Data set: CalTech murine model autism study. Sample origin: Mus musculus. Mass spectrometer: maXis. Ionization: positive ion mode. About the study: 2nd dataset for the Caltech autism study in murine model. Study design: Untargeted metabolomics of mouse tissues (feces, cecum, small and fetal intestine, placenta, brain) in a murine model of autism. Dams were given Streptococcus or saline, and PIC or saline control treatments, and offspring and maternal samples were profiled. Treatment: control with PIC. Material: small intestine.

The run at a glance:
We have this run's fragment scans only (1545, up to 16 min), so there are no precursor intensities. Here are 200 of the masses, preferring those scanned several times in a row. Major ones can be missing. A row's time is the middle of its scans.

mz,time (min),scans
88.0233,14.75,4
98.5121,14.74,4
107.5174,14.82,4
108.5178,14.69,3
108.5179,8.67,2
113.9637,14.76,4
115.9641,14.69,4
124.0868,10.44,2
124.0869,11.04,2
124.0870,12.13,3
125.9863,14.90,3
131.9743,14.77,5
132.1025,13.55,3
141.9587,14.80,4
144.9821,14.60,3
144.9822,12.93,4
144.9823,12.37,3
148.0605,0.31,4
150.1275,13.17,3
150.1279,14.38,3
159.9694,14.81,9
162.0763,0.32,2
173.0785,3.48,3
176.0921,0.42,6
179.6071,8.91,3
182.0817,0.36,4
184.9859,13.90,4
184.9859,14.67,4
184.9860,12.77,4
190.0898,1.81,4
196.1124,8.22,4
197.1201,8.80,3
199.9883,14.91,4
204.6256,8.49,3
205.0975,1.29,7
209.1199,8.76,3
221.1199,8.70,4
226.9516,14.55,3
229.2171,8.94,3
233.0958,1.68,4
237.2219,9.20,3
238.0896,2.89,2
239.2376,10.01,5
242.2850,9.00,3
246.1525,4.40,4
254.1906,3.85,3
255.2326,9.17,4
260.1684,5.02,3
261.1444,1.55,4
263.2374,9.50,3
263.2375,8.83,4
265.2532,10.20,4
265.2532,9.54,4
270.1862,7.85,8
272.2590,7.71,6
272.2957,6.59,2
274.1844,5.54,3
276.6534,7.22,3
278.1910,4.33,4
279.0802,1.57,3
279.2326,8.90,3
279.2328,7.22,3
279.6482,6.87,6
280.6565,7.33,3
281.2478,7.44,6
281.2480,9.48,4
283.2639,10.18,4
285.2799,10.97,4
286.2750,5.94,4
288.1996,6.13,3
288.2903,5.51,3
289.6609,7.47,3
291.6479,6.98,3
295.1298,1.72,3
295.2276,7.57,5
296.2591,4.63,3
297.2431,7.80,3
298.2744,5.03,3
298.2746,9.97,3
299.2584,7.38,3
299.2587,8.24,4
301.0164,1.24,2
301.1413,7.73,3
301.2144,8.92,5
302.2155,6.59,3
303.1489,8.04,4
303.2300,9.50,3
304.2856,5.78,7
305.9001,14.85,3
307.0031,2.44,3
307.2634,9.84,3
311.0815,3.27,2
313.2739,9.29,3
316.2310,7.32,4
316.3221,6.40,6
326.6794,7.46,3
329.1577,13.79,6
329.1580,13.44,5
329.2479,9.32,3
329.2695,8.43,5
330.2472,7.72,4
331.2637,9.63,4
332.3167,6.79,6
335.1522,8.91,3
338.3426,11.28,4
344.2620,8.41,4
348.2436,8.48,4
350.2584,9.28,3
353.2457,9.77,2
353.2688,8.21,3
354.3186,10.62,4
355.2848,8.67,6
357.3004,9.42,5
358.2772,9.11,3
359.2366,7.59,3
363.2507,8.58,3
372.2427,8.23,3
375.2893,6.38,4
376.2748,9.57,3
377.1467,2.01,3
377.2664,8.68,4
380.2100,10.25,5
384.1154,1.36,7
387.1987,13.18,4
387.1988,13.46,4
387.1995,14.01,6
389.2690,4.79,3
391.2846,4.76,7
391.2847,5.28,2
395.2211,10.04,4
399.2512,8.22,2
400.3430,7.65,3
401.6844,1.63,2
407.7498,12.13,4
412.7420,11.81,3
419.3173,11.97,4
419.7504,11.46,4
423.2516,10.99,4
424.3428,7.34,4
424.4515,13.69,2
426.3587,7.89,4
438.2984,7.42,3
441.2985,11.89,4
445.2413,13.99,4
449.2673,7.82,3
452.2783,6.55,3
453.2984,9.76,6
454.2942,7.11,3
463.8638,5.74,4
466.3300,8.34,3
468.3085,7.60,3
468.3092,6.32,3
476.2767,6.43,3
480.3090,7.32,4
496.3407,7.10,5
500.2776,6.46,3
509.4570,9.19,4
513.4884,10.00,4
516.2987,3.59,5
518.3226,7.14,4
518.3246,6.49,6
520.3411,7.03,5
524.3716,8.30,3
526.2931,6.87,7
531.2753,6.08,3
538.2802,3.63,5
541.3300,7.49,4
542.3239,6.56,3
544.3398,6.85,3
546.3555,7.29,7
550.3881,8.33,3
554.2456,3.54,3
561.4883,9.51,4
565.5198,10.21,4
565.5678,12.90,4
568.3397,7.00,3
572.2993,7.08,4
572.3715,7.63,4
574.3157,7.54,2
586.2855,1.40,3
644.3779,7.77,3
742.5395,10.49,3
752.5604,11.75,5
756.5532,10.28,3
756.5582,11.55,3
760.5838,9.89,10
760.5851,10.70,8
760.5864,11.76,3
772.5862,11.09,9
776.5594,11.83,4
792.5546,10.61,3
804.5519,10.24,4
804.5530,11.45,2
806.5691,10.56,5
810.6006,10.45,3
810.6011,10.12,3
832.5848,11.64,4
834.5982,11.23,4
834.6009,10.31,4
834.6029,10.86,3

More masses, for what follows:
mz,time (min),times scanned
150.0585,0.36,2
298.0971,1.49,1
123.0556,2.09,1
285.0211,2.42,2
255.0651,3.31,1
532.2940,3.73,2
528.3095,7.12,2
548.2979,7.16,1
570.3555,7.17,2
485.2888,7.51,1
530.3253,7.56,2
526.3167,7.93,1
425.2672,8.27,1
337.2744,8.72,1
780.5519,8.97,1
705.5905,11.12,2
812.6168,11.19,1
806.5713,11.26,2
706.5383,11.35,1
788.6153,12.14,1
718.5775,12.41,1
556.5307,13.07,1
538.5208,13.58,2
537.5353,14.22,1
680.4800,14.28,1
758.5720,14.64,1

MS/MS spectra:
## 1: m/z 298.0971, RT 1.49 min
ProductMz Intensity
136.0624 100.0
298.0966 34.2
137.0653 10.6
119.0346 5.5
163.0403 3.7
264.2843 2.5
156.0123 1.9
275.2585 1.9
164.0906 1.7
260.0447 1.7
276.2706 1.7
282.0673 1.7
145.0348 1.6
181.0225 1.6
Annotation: [M+H]+ of C11H15N5O3S; best candidate, uncertain: 5'-methylthioadenosine, CSCC1OC(n2cnc3c(N)ncnc32)C(O)C1O. (p = 0.53). Class: 5'-deoxyribonucleosides.
Peak formulas, by exact mass: 119.0346 C5H3N4+ loss of C6H13NO3S; 136.0624 C5H6N5+ loss of C6H10O3S; 298.0966 C11H16N5O3S+ (precursor)
Possible structures for C11H15N5O3S [M+H]+ (probability): 53% 5'-methylthioadenosine, CSCC1OC(n2cnc3c(N)ncnc32)C(O)C1O; 47% something else

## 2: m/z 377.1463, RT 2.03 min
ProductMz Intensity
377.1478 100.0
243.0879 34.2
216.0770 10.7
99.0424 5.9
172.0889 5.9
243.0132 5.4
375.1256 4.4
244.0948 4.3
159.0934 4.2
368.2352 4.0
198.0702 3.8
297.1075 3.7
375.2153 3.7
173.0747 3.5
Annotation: [M+H]+ of C17H20N4O6; best candidate, uncertain: Riboflavin, Cc1cc2nc3c(=O)[nH]c(=O)nc-3n(CC(O)C(O)C(O)CO)c2cc1C. (p = 0.56). Class: Pteridines and derivatives.
Peak formulas, by exact mass: 172.0889 C12H12O+•; 216.0770 C11H10N3O2+ loss of C6H11NO4; 243.0879 C12H11N4O2+ loss of C5H10O4; 297.1075 C13H17N2O6+ loss of C4H4N2; 377.1478 C17H21N4O6+ (precursor)
Possible structures for C17H20N4O6 [M+H]+ (probability): 56% Riboflavin, Cc1cc2nc3c(=O)[nH]c(=O)nc-3n(CC(O)C(O)C(O)CO)c2cc1C; 11% Cc1ccc2c(nc3c(=O)[nH]c(=O)nc-3n2CC(O)C(O)C(O)CO)c1C; 33% something else

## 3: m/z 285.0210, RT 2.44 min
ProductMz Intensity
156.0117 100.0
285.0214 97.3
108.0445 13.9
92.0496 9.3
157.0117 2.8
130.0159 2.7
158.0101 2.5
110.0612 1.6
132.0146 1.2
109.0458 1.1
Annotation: [M+H]+, C10H9ClN4O2S, Nc1ccc(S(=O)(=O)Nc2ccc(Cl)nn2)cc1, Sulfachloropyridazine [level 2] The isomer Sulfaclozine (Nc1ccc(S(=O)(=O)Nc2cncc(Cl)n2)cc1) fits about as well. Belongs to Benzene and substituted derivatives.
Peak formulas, by exact mass: 92.0496 C6H6N+ loss of C4H4ClN3O2S; 108.0445 C6H6NO+ loss of C4H4ClN3OS; 130.0159 C4H5ClN3+ loss of C6H5NO2S; 156.0117 C6H6NO2S+ loss of C4H4ClN3; 285.0214 C10H10ClN4O2S+ (precursor)

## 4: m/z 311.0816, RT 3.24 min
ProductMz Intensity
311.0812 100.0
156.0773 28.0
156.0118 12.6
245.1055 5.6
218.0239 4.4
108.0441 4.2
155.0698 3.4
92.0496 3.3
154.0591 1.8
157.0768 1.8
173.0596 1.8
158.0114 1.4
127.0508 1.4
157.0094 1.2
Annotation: [M+H]+ of Sulfadimethoxine (C12H14N4O4S); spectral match. COc1cc(NS(=O)(=O)c2ccc(N)cc2)nc(OC)n1 The isomer Sulfadoxine (COc1ncnc(NS(=O)(=O)c2ccc(N)cc2)c1OC) fits about as well. Compound class: Benzene and substituted derivatives.
Peak formulas, by exact mass: 92.0496 C6H6N+; 108.0441 C6H6NO+; 127.0508 C5H7N2O2+ loss of C7H8N2O2S; 155.0698 C8H11O3+ loss of C4H4N4OS; 156.0118 C6H6NO2S+ loss of C6H9N3O2; 156.0773 C6H10N3O2+ loss of C6H5NO2S; 218.0239 C6H8N3O4S+ loss of C6H7N; 311.0812 C12H15N4O4S+ (precursor)

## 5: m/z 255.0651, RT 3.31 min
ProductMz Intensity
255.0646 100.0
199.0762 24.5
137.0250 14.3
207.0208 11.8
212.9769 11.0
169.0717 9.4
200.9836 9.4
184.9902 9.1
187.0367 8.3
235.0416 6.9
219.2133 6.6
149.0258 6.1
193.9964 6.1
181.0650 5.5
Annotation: [M+H]+ of C15H10O4; a weak lead is Daidzein, O=c1c(-c2ccc(O)cc2)coc2cc(O)ccc12 or something close to it.

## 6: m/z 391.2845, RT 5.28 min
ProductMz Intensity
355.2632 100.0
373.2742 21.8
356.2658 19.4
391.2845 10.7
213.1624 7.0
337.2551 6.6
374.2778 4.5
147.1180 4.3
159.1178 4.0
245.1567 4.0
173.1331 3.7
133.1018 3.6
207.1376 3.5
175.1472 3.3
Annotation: Neutral formula C24H40O5 ([M+H-H2O]+); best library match cholic acid, SMILES CC(CCC(=O)O)C1CCC2C3C(O)CC4CC(O)CCC4(C)C3CC(O)C12C. Ambiguous: CC(CCC(=O)O)C1CCC2(O)C3C(O)CC4CC(O)CCC4(C)C3CCC12C fits too. (Steroids and steroid derivatives).
Peak formulas, by exact mass: 133.1018 C10H13+; 147.1180 C11H15+; 159.1178 C12H15+; 173.1331 C13H17+; 207.1376 C13H19O2+ loss of C11H20O2; 355.2632 C24H35O2+ loss of 2 H2O; 373.2742 C24H37O3+ loss of H2O; 391.2845 C24H39O4+ (precursor)

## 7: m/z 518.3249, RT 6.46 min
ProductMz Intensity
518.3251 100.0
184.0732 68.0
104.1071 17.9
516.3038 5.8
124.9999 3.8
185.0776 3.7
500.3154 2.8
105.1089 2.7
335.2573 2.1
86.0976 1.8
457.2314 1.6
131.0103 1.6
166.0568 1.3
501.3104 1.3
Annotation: lysophosphatidylcholine; LPC 18:3; C26H48NO7P; [M+H]+.
Peak formulas, by exact mass: 104.1071 C5H14NO+; 124.9999 C2H6O4P+; 184.0732 C5H15NO4P+; 500.3154 C26H47NO6P+ loss of H2O; 518.3251 C26H49NO7P+ (precursor)

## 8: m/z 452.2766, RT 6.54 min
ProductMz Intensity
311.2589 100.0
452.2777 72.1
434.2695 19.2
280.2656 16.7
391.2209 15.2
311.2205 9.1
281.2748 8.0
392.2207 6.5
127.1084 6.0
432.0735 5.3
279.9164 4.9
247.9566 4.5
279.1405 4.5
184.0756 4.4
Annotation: lysophosphatidylethanolamine; LPE 16:1; C21H42NO7P; [M+H]+.
Peak formulas, by exact mass: 311.2589 C19H35O3+ loss of C2H8NO4P; 392.2207 C18H35NO6P+ loss of C3H8O; 452.2777 C21H43NO7P+ (precursor)

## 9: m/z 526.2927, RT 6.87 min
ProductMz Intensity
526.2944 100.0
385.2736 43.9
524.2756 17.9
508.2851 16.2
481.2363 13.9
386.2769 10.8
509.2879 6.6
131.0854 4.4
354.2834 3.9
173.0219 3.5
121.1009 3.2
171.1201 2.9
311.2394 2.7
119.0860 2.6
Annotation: lysophosphatidylethanolamine; LPE 22:6; C27H44NO7P; [M+H]+.
Peak formulas, by exact mass: 119.0860 C9H11+; 121.1009 C9H13+; 131.0854 C10H11+; 173.0219 C3H10O6P+; 385.2736 C25H37O3+ loss of C2H8NO4P; 481.2363 C25H38O7P+ loss of C2H7N; 526.2944 C27H45NO7P+ (precursor)

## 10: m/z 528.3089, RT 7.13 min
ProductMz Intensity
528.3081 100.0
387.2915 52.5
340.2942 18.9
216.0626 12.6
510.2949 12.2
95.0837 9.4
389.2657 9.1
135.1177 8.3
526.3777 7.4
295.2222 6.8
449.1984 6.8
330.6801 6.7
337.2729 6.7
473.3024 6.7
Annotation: Lipid: LPE 22:5 (C27H46NO7P, [M+H]+).
Peak formulas, by exact mass: 135.1177 C10H15+; 216.0626 C5H15NO6P+; 337.2729 C21H37O3+ loss of C6H10NO4P; 473.3024 C25H46O6P+ loss of C2HNO; 528.3081 C27H47NO7P+ (precursor)

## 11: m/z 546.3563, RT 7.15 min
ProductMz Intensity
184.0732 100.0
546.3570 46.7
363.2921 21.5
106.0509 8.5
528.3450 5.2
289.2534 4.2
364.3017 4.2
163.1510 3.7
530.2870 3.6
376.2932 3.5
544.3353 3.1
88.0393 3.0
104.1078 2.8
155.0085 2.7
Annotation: Lipid: LPC 20:3 (C28H52NO7P, [M+H]+).
Peak formulas, by exact mass: 106.0509 C3H8NO3+; 184.0732 C5H15NO4P+; 289.2534 C20H33O+; 363.2921 C26H37N+•; 364.3017 C26H38N+; 528.3450 C28H51NO6P+ loss of H2O; 546.3570 C28H53NO7P+ (precursor)

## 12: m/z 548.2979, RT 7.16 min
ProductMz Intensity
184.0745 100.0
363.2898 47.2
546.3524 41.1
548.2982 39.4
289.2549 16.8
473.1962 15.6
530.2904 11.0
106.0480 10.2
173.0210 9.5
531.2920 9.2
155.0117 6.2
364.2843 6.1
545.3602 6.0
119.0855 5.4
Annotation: Tentatively the lipid LPS 20:3 (C26H46NO9P, [M+H]+). (p = 0.61).
Peak formulas, by exact mass: 119.0855 C9H11+; 173.0210 C3H10O6P+; 184.0745 C5H15NO4P+; 363.2898 C23H39O3+ loss of C3H8NO6P; 364.2843 C22H38NO3+ loss of C4H9O6P; 530.2904 C26H45NO8P+ loss of H2O; 548.2982 C26H47NO9P+ (precursor)

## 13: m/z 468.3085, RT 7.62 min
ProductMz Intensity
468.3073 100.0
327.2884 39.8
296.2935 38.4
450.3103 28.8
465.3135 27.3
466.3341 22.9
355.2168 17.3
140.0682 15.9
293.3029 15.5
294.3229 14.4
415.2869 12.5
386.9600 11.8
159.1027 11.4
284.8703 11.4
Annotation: Fragments are those of a lysophosphatidylethanolamine. Mass fits LPE 17:0, C22H46NO7P, as [M+H]+.
Peak formulas, by exact mass: 159.1027 C8H15O3+; 468.3073 C22H47NO7P+ (precursor)

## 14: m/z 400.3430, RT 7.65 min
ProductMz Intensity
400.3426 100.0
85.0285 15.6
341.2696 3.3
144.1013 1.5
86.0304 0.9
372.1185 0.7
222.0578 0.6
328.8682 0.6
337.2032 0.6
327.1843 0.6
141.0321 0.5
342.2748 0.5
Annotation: Lipid: CAR 16:0 (C23H45NO4, [M+H]+).
Peak formulas, by exact mass: 85.0285 C4H5O2+; 144.1013 C7H14NO2+; 341.2696 C20H37O4+ loss of C3H9N; 400.3426 C23H46NO4+ (precursor)

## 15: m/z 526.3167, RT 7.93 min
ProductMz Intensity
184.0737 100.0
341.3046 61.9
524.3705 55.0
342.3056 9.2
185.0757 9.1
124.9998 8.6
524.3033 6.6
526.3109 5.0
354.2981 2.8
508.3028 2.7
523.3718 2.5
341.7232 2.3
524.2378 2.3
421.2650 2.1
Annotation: Probably LPS 18:0, C24H48NO9P, as [M+H]+. (p = 0.76).
Peak formulas, by exact mass: 124.9998 C2H6O4P+; 184.0737 C5H15NO4P+; 341.3046 C21H41O3+ loss of C3H8NO6P; 526.3109 C24H49NO9P+ (precursor)

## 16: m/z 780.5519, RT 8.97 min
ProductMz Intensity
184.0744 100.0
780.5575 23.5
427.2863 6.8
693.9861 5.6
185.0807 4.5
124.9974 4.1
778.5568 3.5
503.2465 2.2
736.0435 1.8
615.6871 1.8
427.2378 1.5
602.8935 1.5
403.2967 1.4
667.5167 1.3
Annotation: phosphatidylcholine; PC 36:5; C44H78NO8P; [M+H]+.
Peak formulas, by exact mass: 184.0744 C5H15NO4P+; 427.2863 C27H39O4+; 780.5575 C44H79NO8P+ (precursor)

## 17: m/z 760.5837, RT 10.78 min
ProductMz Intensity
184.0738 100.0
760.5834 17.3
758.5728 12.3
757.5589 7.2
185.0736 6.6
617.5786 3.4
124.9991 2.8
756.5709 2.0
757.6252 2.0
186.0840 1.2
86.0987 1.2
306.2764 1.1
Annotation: PC 34:1, C42H82NO8P, [M+H]+; phosphatidylcholine by its class-specific fragments.
Peak formulas, by exact mass: 184.0738 C5H15NO4P+; 760.5834 C42H83NO8P+ (precursor)

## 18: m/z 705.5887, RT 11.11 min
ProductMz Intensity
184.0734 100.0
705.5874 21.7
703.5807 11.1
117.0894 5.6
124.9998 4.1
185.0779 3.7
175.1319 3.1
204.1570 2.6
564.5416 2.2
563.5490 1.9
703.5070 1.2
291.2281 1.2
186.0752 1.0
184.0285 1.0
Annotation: SM 34:0;O2, C39H81N2O6P, [M+H]+; sphingomyelin by its class-specific fragments.
Peak formulas, by exact mass: 124.9998 C2H6O4P+; 184.0734 C5H15NO4P+; 705.5874 C39H82N2O6P+ (precursor)

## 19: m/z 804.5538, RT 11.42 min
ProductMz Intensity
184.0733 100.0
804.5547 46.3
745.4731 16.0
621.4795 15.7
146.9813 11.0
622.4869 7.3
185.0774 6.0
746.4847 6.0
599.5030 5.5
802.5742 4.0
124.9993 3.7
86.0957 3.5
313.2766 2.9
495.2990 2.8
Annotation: Lipid PC 38:7 (C46H78NO8P, [M+H]+); chains and positions are not fixed. (p = 0.92).
Peak formulas, by exact mass: 184.0733 C5H15NO4P+; 599.5030 C39H67O4+; 804.5547 C46H79NO8P+ (precursor)

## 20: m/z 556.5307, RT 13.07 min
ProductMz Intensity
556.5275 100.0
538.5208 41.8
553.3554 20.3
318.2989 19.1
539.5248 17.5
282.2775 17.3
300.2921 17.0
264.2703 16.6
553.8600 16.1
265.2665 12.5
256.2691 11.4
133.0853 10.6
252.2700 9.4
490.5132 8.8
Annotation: Tentatively the lipid Cer 34:0;O3 (C34H69NO4, [M+H]+).

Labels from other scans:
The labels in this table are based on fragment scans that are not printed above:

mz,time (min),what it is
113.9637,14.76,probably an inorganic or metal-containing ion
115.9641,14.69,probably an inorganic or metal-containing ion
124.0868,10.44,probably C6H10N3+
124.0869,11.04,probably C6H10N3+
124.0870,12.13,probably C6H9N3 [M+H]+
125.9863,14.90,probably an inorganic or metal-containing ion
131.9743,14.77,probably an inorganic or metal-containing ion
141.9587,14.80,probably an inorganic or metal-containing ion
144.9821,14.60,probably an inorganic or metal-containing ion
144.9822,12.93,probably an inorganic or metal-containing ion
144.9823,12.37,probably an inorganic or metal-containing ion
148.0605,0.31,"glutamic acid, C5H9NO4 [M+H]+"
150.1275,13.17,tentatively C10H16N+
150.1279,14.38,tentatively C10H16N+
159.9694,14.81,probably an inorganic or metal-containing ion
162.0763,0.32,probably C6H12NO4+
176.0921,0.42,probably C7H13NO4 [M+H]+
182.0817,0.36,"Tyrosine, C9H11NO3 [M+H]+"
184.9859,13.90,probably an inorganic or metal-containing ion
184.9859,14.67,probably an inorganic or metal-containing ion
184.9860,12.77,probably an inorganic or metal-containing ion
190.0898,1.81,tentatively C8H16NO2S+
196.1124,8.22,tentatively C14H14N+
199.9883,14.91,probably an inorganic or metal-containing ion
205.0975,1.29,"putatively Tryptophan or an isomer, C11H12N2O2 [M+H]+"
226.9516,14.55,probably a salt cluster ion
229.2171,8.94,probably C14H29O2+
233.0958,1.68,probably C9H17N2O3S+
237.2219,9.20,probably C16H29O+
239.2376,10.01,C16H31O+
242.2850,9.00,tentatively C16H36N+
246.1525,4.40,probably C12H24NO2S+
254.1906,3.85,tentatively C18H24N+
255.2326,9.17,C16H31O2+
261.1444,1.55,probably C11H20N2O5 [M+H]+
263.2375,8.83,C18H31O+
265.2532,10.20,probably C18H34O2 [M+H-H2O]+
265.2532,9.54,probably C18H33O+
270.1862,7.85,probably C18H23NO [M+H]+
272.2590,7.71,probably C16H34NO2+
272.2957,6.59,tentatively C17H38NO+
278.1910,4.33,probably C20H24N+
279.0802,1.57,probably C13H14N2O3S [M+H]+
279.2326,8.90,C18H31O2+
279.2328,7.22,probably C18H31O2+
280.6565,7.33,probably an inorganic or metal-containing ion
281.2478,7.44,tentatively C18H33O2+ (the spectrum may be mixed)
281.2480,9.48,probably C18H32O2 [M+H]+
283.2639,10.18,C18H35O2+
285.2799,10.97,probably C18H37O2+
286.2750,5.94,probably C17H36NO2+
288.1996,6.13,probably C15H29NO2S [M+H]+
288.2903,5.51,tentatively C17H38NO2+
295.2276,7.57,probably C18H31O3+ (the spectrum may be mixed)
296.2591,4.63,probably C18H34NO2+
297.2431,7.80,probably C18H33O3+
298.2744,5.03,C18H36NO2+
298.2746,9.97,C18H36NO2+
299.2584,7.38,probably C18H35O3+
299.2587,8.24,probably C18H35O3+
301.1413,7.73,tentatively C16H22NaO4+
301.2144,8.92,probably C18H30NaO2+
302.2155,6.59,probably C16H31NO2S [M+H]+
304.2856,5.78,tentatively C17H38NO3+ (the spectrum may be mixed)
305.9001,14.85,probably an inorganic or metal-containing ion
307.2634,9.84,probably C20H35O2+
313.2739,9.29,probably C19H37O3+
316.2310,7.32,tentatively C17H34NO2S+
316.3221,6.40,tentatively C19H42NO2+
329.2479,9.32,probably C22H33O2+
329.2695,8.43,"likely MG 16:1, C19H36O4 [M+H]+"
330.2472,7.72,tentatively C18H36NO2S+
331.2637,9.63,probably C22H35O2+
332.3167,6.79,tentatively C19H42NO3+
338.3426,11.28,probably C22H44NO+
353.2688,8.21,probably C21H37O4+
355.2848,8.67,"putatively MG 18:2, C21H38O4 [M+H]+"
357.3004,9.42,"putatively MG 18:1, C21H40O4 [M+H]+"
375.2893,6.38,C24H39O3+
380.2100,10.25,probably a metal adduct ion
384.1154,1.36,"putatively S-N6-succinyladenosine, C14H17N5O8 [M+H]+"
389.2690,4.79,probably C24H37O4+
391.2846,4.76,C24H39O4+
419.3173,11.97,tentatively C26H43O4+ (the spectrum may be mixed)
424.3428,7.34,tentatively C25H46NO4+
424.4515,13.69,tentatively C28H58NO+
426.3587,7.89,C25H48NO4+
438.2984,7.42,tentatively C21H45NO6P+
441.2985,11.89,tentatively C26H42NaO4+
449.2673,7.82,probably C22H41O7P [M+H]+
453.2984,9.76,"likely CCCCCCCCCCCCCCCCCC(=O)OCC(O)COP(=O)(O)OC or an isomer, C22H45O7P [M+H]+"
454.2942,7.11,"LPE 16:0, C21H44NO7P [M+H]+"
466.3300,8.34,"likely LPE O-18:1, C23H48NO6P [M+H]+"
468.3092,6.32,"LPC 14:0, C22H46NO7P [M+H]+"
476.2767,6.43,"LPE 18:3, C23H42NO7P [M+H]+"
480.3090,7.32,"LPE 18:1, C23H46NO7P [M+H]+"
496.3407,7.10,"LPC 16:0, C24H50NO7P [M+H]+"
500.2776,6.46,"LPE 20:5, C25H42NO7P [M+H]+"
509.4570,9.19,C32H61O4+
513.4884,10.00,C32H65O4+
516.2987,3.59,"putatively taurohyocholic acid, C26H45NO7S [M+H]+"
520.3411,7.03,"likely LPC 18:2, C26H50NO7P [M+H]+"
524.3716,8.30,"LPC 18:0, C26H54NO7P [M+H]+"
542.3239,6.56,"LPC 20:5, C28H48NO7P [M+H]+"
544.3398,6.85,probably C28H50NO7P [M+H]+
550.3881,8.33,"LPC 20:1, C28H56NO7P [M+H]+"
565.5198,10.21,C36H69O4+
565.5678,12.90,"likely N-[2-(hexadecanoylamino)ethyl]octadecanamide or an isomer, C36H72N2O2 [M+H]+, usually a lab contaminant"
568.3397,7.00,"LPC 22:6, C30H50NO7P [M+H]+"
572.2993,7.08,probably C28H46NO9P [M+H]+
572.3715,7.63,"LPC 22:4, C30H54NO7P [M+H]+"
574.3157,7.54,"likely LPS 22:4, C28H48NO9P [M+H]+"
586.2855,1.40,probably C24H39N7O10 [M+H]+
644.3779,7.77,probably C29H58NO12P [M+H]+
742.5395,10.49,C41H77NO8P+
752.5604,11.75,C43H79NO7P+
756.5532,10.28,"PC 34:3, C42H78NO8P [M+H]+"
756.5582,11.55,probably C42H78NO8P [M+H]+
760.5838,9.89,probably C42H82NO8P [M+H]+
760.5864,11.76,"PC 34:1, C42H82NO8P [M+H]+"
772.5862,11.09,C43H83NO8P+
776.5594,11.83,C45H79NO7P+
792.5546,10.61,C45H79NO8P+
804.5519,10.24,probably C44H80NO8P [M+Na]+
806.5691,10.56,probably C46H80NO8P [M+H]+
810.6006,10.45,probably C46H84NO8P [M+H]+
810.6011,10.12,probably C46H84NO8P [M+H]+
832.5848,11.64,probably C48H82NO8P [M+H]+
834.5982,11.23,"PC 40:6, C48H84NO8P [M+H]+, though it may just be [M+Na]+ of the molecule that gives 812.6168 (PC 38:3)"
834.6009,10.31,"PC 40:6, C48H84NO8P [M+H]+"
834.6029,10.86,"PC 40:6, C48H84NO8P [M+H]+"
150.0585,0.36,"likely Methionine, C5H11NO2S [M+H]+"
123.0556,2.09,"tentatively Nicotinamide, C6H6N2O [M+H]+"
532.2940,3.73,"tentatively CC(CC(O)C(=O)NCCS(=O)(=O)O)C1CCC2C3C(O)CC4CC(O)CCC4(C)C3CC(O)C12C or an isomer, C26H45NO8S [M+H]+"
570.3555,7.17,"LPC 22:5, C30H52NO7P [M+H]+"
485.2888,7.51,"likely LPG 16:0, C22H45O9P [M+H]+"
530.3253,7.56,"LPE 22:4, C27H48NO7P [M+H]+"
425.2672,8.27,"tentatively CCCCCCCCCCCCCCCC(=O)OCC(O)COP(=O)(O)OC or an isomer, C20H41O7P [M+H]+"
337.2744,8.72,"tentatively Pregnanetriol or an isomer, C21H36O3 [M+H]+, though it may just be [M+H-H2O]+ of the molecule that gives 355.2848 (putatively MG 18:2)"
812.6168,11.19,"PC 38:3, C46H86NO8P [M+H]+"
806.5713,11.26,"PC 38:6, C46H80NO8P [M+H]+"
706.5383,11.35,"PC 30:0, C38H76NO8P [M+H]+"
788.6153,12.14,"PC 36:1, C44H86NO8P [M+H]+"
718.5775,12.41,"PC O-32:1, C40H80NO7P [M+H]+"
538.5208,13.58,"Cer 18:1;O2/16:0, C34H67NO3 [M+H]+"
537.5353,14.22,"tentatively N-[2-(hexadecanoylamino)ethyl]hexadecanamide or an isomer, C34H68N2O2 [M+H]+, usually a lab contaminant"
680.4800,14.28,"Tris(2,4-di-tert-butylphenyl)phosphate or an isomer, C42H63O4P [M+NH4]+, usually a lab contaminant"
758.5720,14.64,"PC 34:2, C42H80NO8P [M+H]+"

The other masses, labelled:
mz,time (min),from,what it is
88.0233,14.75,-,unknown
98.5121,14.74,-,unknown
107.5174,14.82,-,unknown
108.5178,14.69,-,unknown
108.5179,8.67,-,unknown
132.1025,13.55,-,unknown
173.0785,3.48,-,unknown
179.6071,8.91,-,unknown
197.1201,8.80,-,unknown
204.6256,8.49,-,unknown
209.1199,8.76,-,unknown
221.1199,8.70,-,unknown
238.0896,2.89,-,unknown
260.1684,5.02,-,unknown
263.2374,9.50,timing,probably [M+H-H2O]+ of the molecule that gives 281.2480 (C18H32O2)
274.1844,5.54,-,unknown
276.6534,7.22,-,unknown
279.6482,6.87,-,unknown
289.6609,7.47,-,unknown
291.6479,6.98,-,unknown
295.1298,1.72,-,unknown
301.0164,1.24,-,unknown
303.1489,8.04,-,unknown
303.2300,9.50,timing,probably [M+Na]+ of the molecule that gives 281.2480 (C18H32O2)
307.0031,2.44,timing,"probably [M+Na]+ of the molecule that gives 285.0211 (putatively Sulfachloropyridazine or an isomer), often an added standard"
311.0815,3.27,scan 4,"putatively Sulfadimethoxine or an isomer, C12H14N4O4S [M+H]+, often an added standard"
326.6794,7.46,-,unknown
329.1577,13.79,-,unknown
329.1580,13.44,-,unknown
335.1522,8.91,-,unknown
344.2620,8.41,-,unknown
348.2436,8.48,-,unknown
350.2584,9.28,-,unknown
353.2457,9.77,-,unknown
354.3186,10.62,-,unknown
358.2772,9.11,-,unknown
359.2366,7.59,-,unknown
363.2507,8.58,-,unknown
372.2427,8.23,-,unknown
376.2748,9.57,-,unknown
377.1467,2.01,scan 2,"tentatively Riboflavin, C17H20N4O6 [M+H]+"
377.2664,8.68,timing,probably [M+Na]+ of the molecule that gives 355.2848 (putatively MG 18:2)
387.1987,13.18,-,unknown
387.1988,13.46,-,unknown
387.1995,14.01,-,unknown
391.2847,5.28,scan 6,"putatively cholic acid or an isomer, C24H40O5 [M+H-H2O]+"
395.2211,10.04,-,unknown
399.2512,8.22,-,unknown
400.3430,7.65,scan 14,"CAR 16:0, C23H45NO4 [M+H]+"
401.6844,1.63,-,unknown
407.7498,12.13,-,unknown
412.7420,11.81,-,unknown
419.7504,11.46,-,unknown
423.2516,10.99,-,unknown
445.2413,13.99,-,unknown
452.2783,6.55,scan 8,"LPE 16:1, C21H42NO7P [M+H]+"
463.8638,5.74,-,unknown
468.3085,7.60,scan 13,"LPE 17:0, C22H46NO7P [M+H]+"
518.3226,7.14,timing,probably [M+Na]+ of the molecule that gives 496.3407 (LPC 16:0)
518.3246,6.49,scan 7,"LPC 18:3, C26H48NO7P [M+H]+"
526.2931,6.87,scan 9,"LPE 22:6, C27H44NO7P [M+H]+"
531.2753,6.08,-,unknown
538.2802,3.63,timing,probably [M+Na]+ of the molecule that gives 516.2987 (putatively taurohyocholic acid)
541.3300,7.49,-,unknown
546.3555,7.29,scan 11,"LPC 20:3, C28H52NO7P [M+H]+"
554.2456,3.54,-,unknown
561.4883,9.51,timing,probably [2M+H]+ of the molecule that gives 281.2480 (C18H32O2)
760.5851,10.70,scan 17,"PC 34:1, C42H82NO8P [M+H]+"
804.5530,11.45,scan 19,"PC 38:7, C46H78NO8P [M+H]+"
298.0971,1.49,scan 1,"tentatively 5'-methylthioadenosine, C11H15N5O3S [M+H]+"
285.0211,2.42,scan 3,"putatively Sulfachloropyridazine or an isomer, C10H9ClN4O2S [M+H]+, often an added standard"
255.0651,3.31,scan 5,"tentatively Daidzein or an isomer, C15H10O4 [M+H]+"
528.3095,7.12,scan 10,"LPE 22:5, C27H46NO7P [M+H]+"
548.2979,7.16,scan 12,"tentatively LPS 20:3, C26H46NO9P [M+H]+"
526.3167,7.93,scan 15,"likely LPS 18:0, C24H48NO9P [M+H]+"
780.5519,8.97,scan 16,"PC 36:5, C44H78NO8P [M+H]+"
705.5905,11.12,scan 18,"SM 34:0;O2, C39H81N2O6P [M+H]+"
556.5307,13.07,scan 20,"tentatively Cer 34:0;O3, C34H69NO4 [M+H]+"

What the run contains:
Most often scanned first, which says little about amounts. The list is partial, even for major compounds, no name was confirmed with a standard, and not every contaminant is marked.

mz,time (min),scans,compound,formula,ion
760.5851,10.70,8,PC 34:1,C42H82NO8P,[M+H]+
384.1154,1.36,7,putatively S-N6-succinyladenosine,C14H17N5O8,[M+H]+
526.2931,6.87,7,LPE 22:6,C27H44NO7P,[M+H]+
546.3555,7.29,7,LPC 20:3,C28H52NO7P,[M+H]+
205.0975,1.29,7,putatively Tryptophan or an isomer,C11H12N2O2,[M+H]+
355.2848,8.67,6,putatively MG 18:2,C21H38O4,[M+H]+
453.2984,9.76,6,likely CCCCCCCCCCCCCCCCCC(=O)OCC(O)COP(=O)(O)OC or an isomer,C22H45O7P,[M+H]+
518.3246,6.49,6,LPC 18:3,C26H48NO7P,[M+H]+
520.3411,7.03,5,likely LPC 18:2,C26H50NO7P,[M+H]+
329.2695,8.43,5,likely MG 16:1,C19H36O4,[M+H]+
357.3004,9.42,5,putatively MG 18:1,C21H40O4,[M+H]+
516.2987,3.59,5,putatively taurohyocholic acid,C26H45NO7S,[M+H]+
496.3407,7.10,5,LPC 16:0,C24H50NO7P,[M+H]+
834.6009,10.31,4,PC 40:6,C48H84NO8P,[M+H]+
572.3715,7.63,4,LPC 22:4,C30H54NO7P,[M+H]+
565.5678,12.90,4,"likely N-[2-(hexadecanoylamino)ethyl]octadecanamide or an isomer, usually a lab contaminant",C36H72N2O2,[M+H]+
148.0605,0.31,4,glutamic acid,C5H9NO4,[M+H]+
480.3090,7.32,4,LPE 18:1,C23H46NO7P,[M+H]+
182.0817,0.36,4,Tyrosine,C9H11NO3,[M+H]+
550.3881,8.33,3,LPC 20:1,C28H56NO7P,[M+H]+
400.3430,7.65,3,CAR 16:0,C23H45NO4,[M+H]+
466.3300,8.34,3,likely LPE O-18:1,C23H48NO6P,[M+H]+
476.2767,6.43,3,LPE 18:3,C23H42NO7P,[M+H]+
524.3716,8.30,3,LPC 18:0,C26H54NO7P,[M+H]+
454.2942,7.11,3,LPE 16:0,C21H44NO7P,[M+H]+
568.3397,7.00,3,LPC 22:6,C30H50NO7P,[M+H]+
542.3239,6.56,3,LPC 20:5,C28H48NO7P,[M+H]+
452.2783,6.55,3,LPE 16:1,C21H42NO7P,[M+H]+
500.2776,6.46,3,LPE 20:5,C25H42NO7P,[M+H]+
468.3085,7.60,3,LPE 17:0,C22H46NO7P,[M+H]+
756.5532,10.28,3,PC 34:3,C42H78NO8P,[M+H]+
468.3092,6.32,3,LPC 14:0,C22H46NO7P,[M+H]+
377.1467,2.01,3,tentatively Riboflavin,C17H20N4O6,[M+H]+
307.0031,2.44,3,"putatively Sulfachloropyridazine or an isomer, often an added standard",C10H9ClN4O2S,probably [M+Na]+
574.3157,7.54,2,likely LPS 22:4,C28H48NO9P,[M+H]+
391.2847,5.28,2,putatively cholic acid or an isomer,C24H40O5,[M+H-H2O]+
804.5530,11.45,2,PC 38:7,C46H78NO8P,[M+H]+
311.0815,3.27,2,"putatively Sulfadimethoxine or an isomer, often an added standard",C12H14N4O4S,[M+H]+
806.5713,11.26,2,PC 38:6,C46H80NO8P,[M+H]+
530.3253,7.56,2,LPE 22:4,C27H48NO7P,[M+H]+
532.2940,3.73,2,tentatively CC(CC(O)C(=O)NCCS(=O)(=O)O)C1CCC2C3C(O)CC4CC(O)CCC4(C)C3CC(O)C12C or an isomer,C26H45NO8S,[M+H]+
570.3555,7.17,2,LPC 22:5,C30H52NO7P,[M+H]+
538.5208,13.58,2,Cer 18:1;O2/16:0,C34H67NO3,[M+H]+
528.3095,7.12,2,LPE 22:5,C27H46NO7P,[M+H]+
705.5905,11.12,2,SM 34:0;O2,C39H81N2O6P,[M+H]+
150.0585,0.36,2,likely Methionine,C5H11NO2S,[M+H]+
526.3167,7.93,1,likely LPS 18:0,C24H48NO9P,[M+H]+
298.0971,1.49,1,tentatively 5'-methylthioadenosine,C11H15N5O3S,[M+H]+
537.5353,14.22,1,"tentatively N-[2-(hexadecanoylamino)ethyl]hexadecanamide or an isomer, usually a lab contaminant",C34H68N2O2,[M+H]+
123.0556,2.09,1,tentatively Nicotinamide,C6H6N2O,[M+H]+
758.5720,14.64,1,PC 34:2,C42H80NO8P,[M+H]+
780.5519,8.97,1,PC 36:5,C44H78NO8P,[M+H]+
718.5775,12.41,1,PC O-32:1,C40H80NO7P,[M+H]+
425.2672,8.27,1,tentatively CCCCCCCCCCCCCCCC(=O)OCC(O)COP(=O)(O)OC or an isomer,C20H41O7P,[M+H]+
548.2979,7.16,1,tentatively LPS 20:3,C26H46NO9P,[M+H]+
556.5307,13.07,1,tentatively Cer 34:0;O3,C34H69NO4,[M+H]+
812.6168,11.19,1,PC 38:3,C46H86NO8P,[M+H]+
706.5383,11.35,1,PC 30:0,C38H76NO8P,[M+H]+
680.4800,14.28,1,"Tris(2,4-di-tert-butylphenyl)phosphate or an isomer, usually a lab contaminant",C42H63O4P,[M+NH4]+
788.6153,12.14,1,PC 36:1,C44H86NO8P,[M+H]+
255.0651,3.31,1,tentatively Daidzein or an isomer,C15H10O4,[M+H]+
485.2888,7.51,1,likely LPG 16:0,C22H45O9P,[M+H]+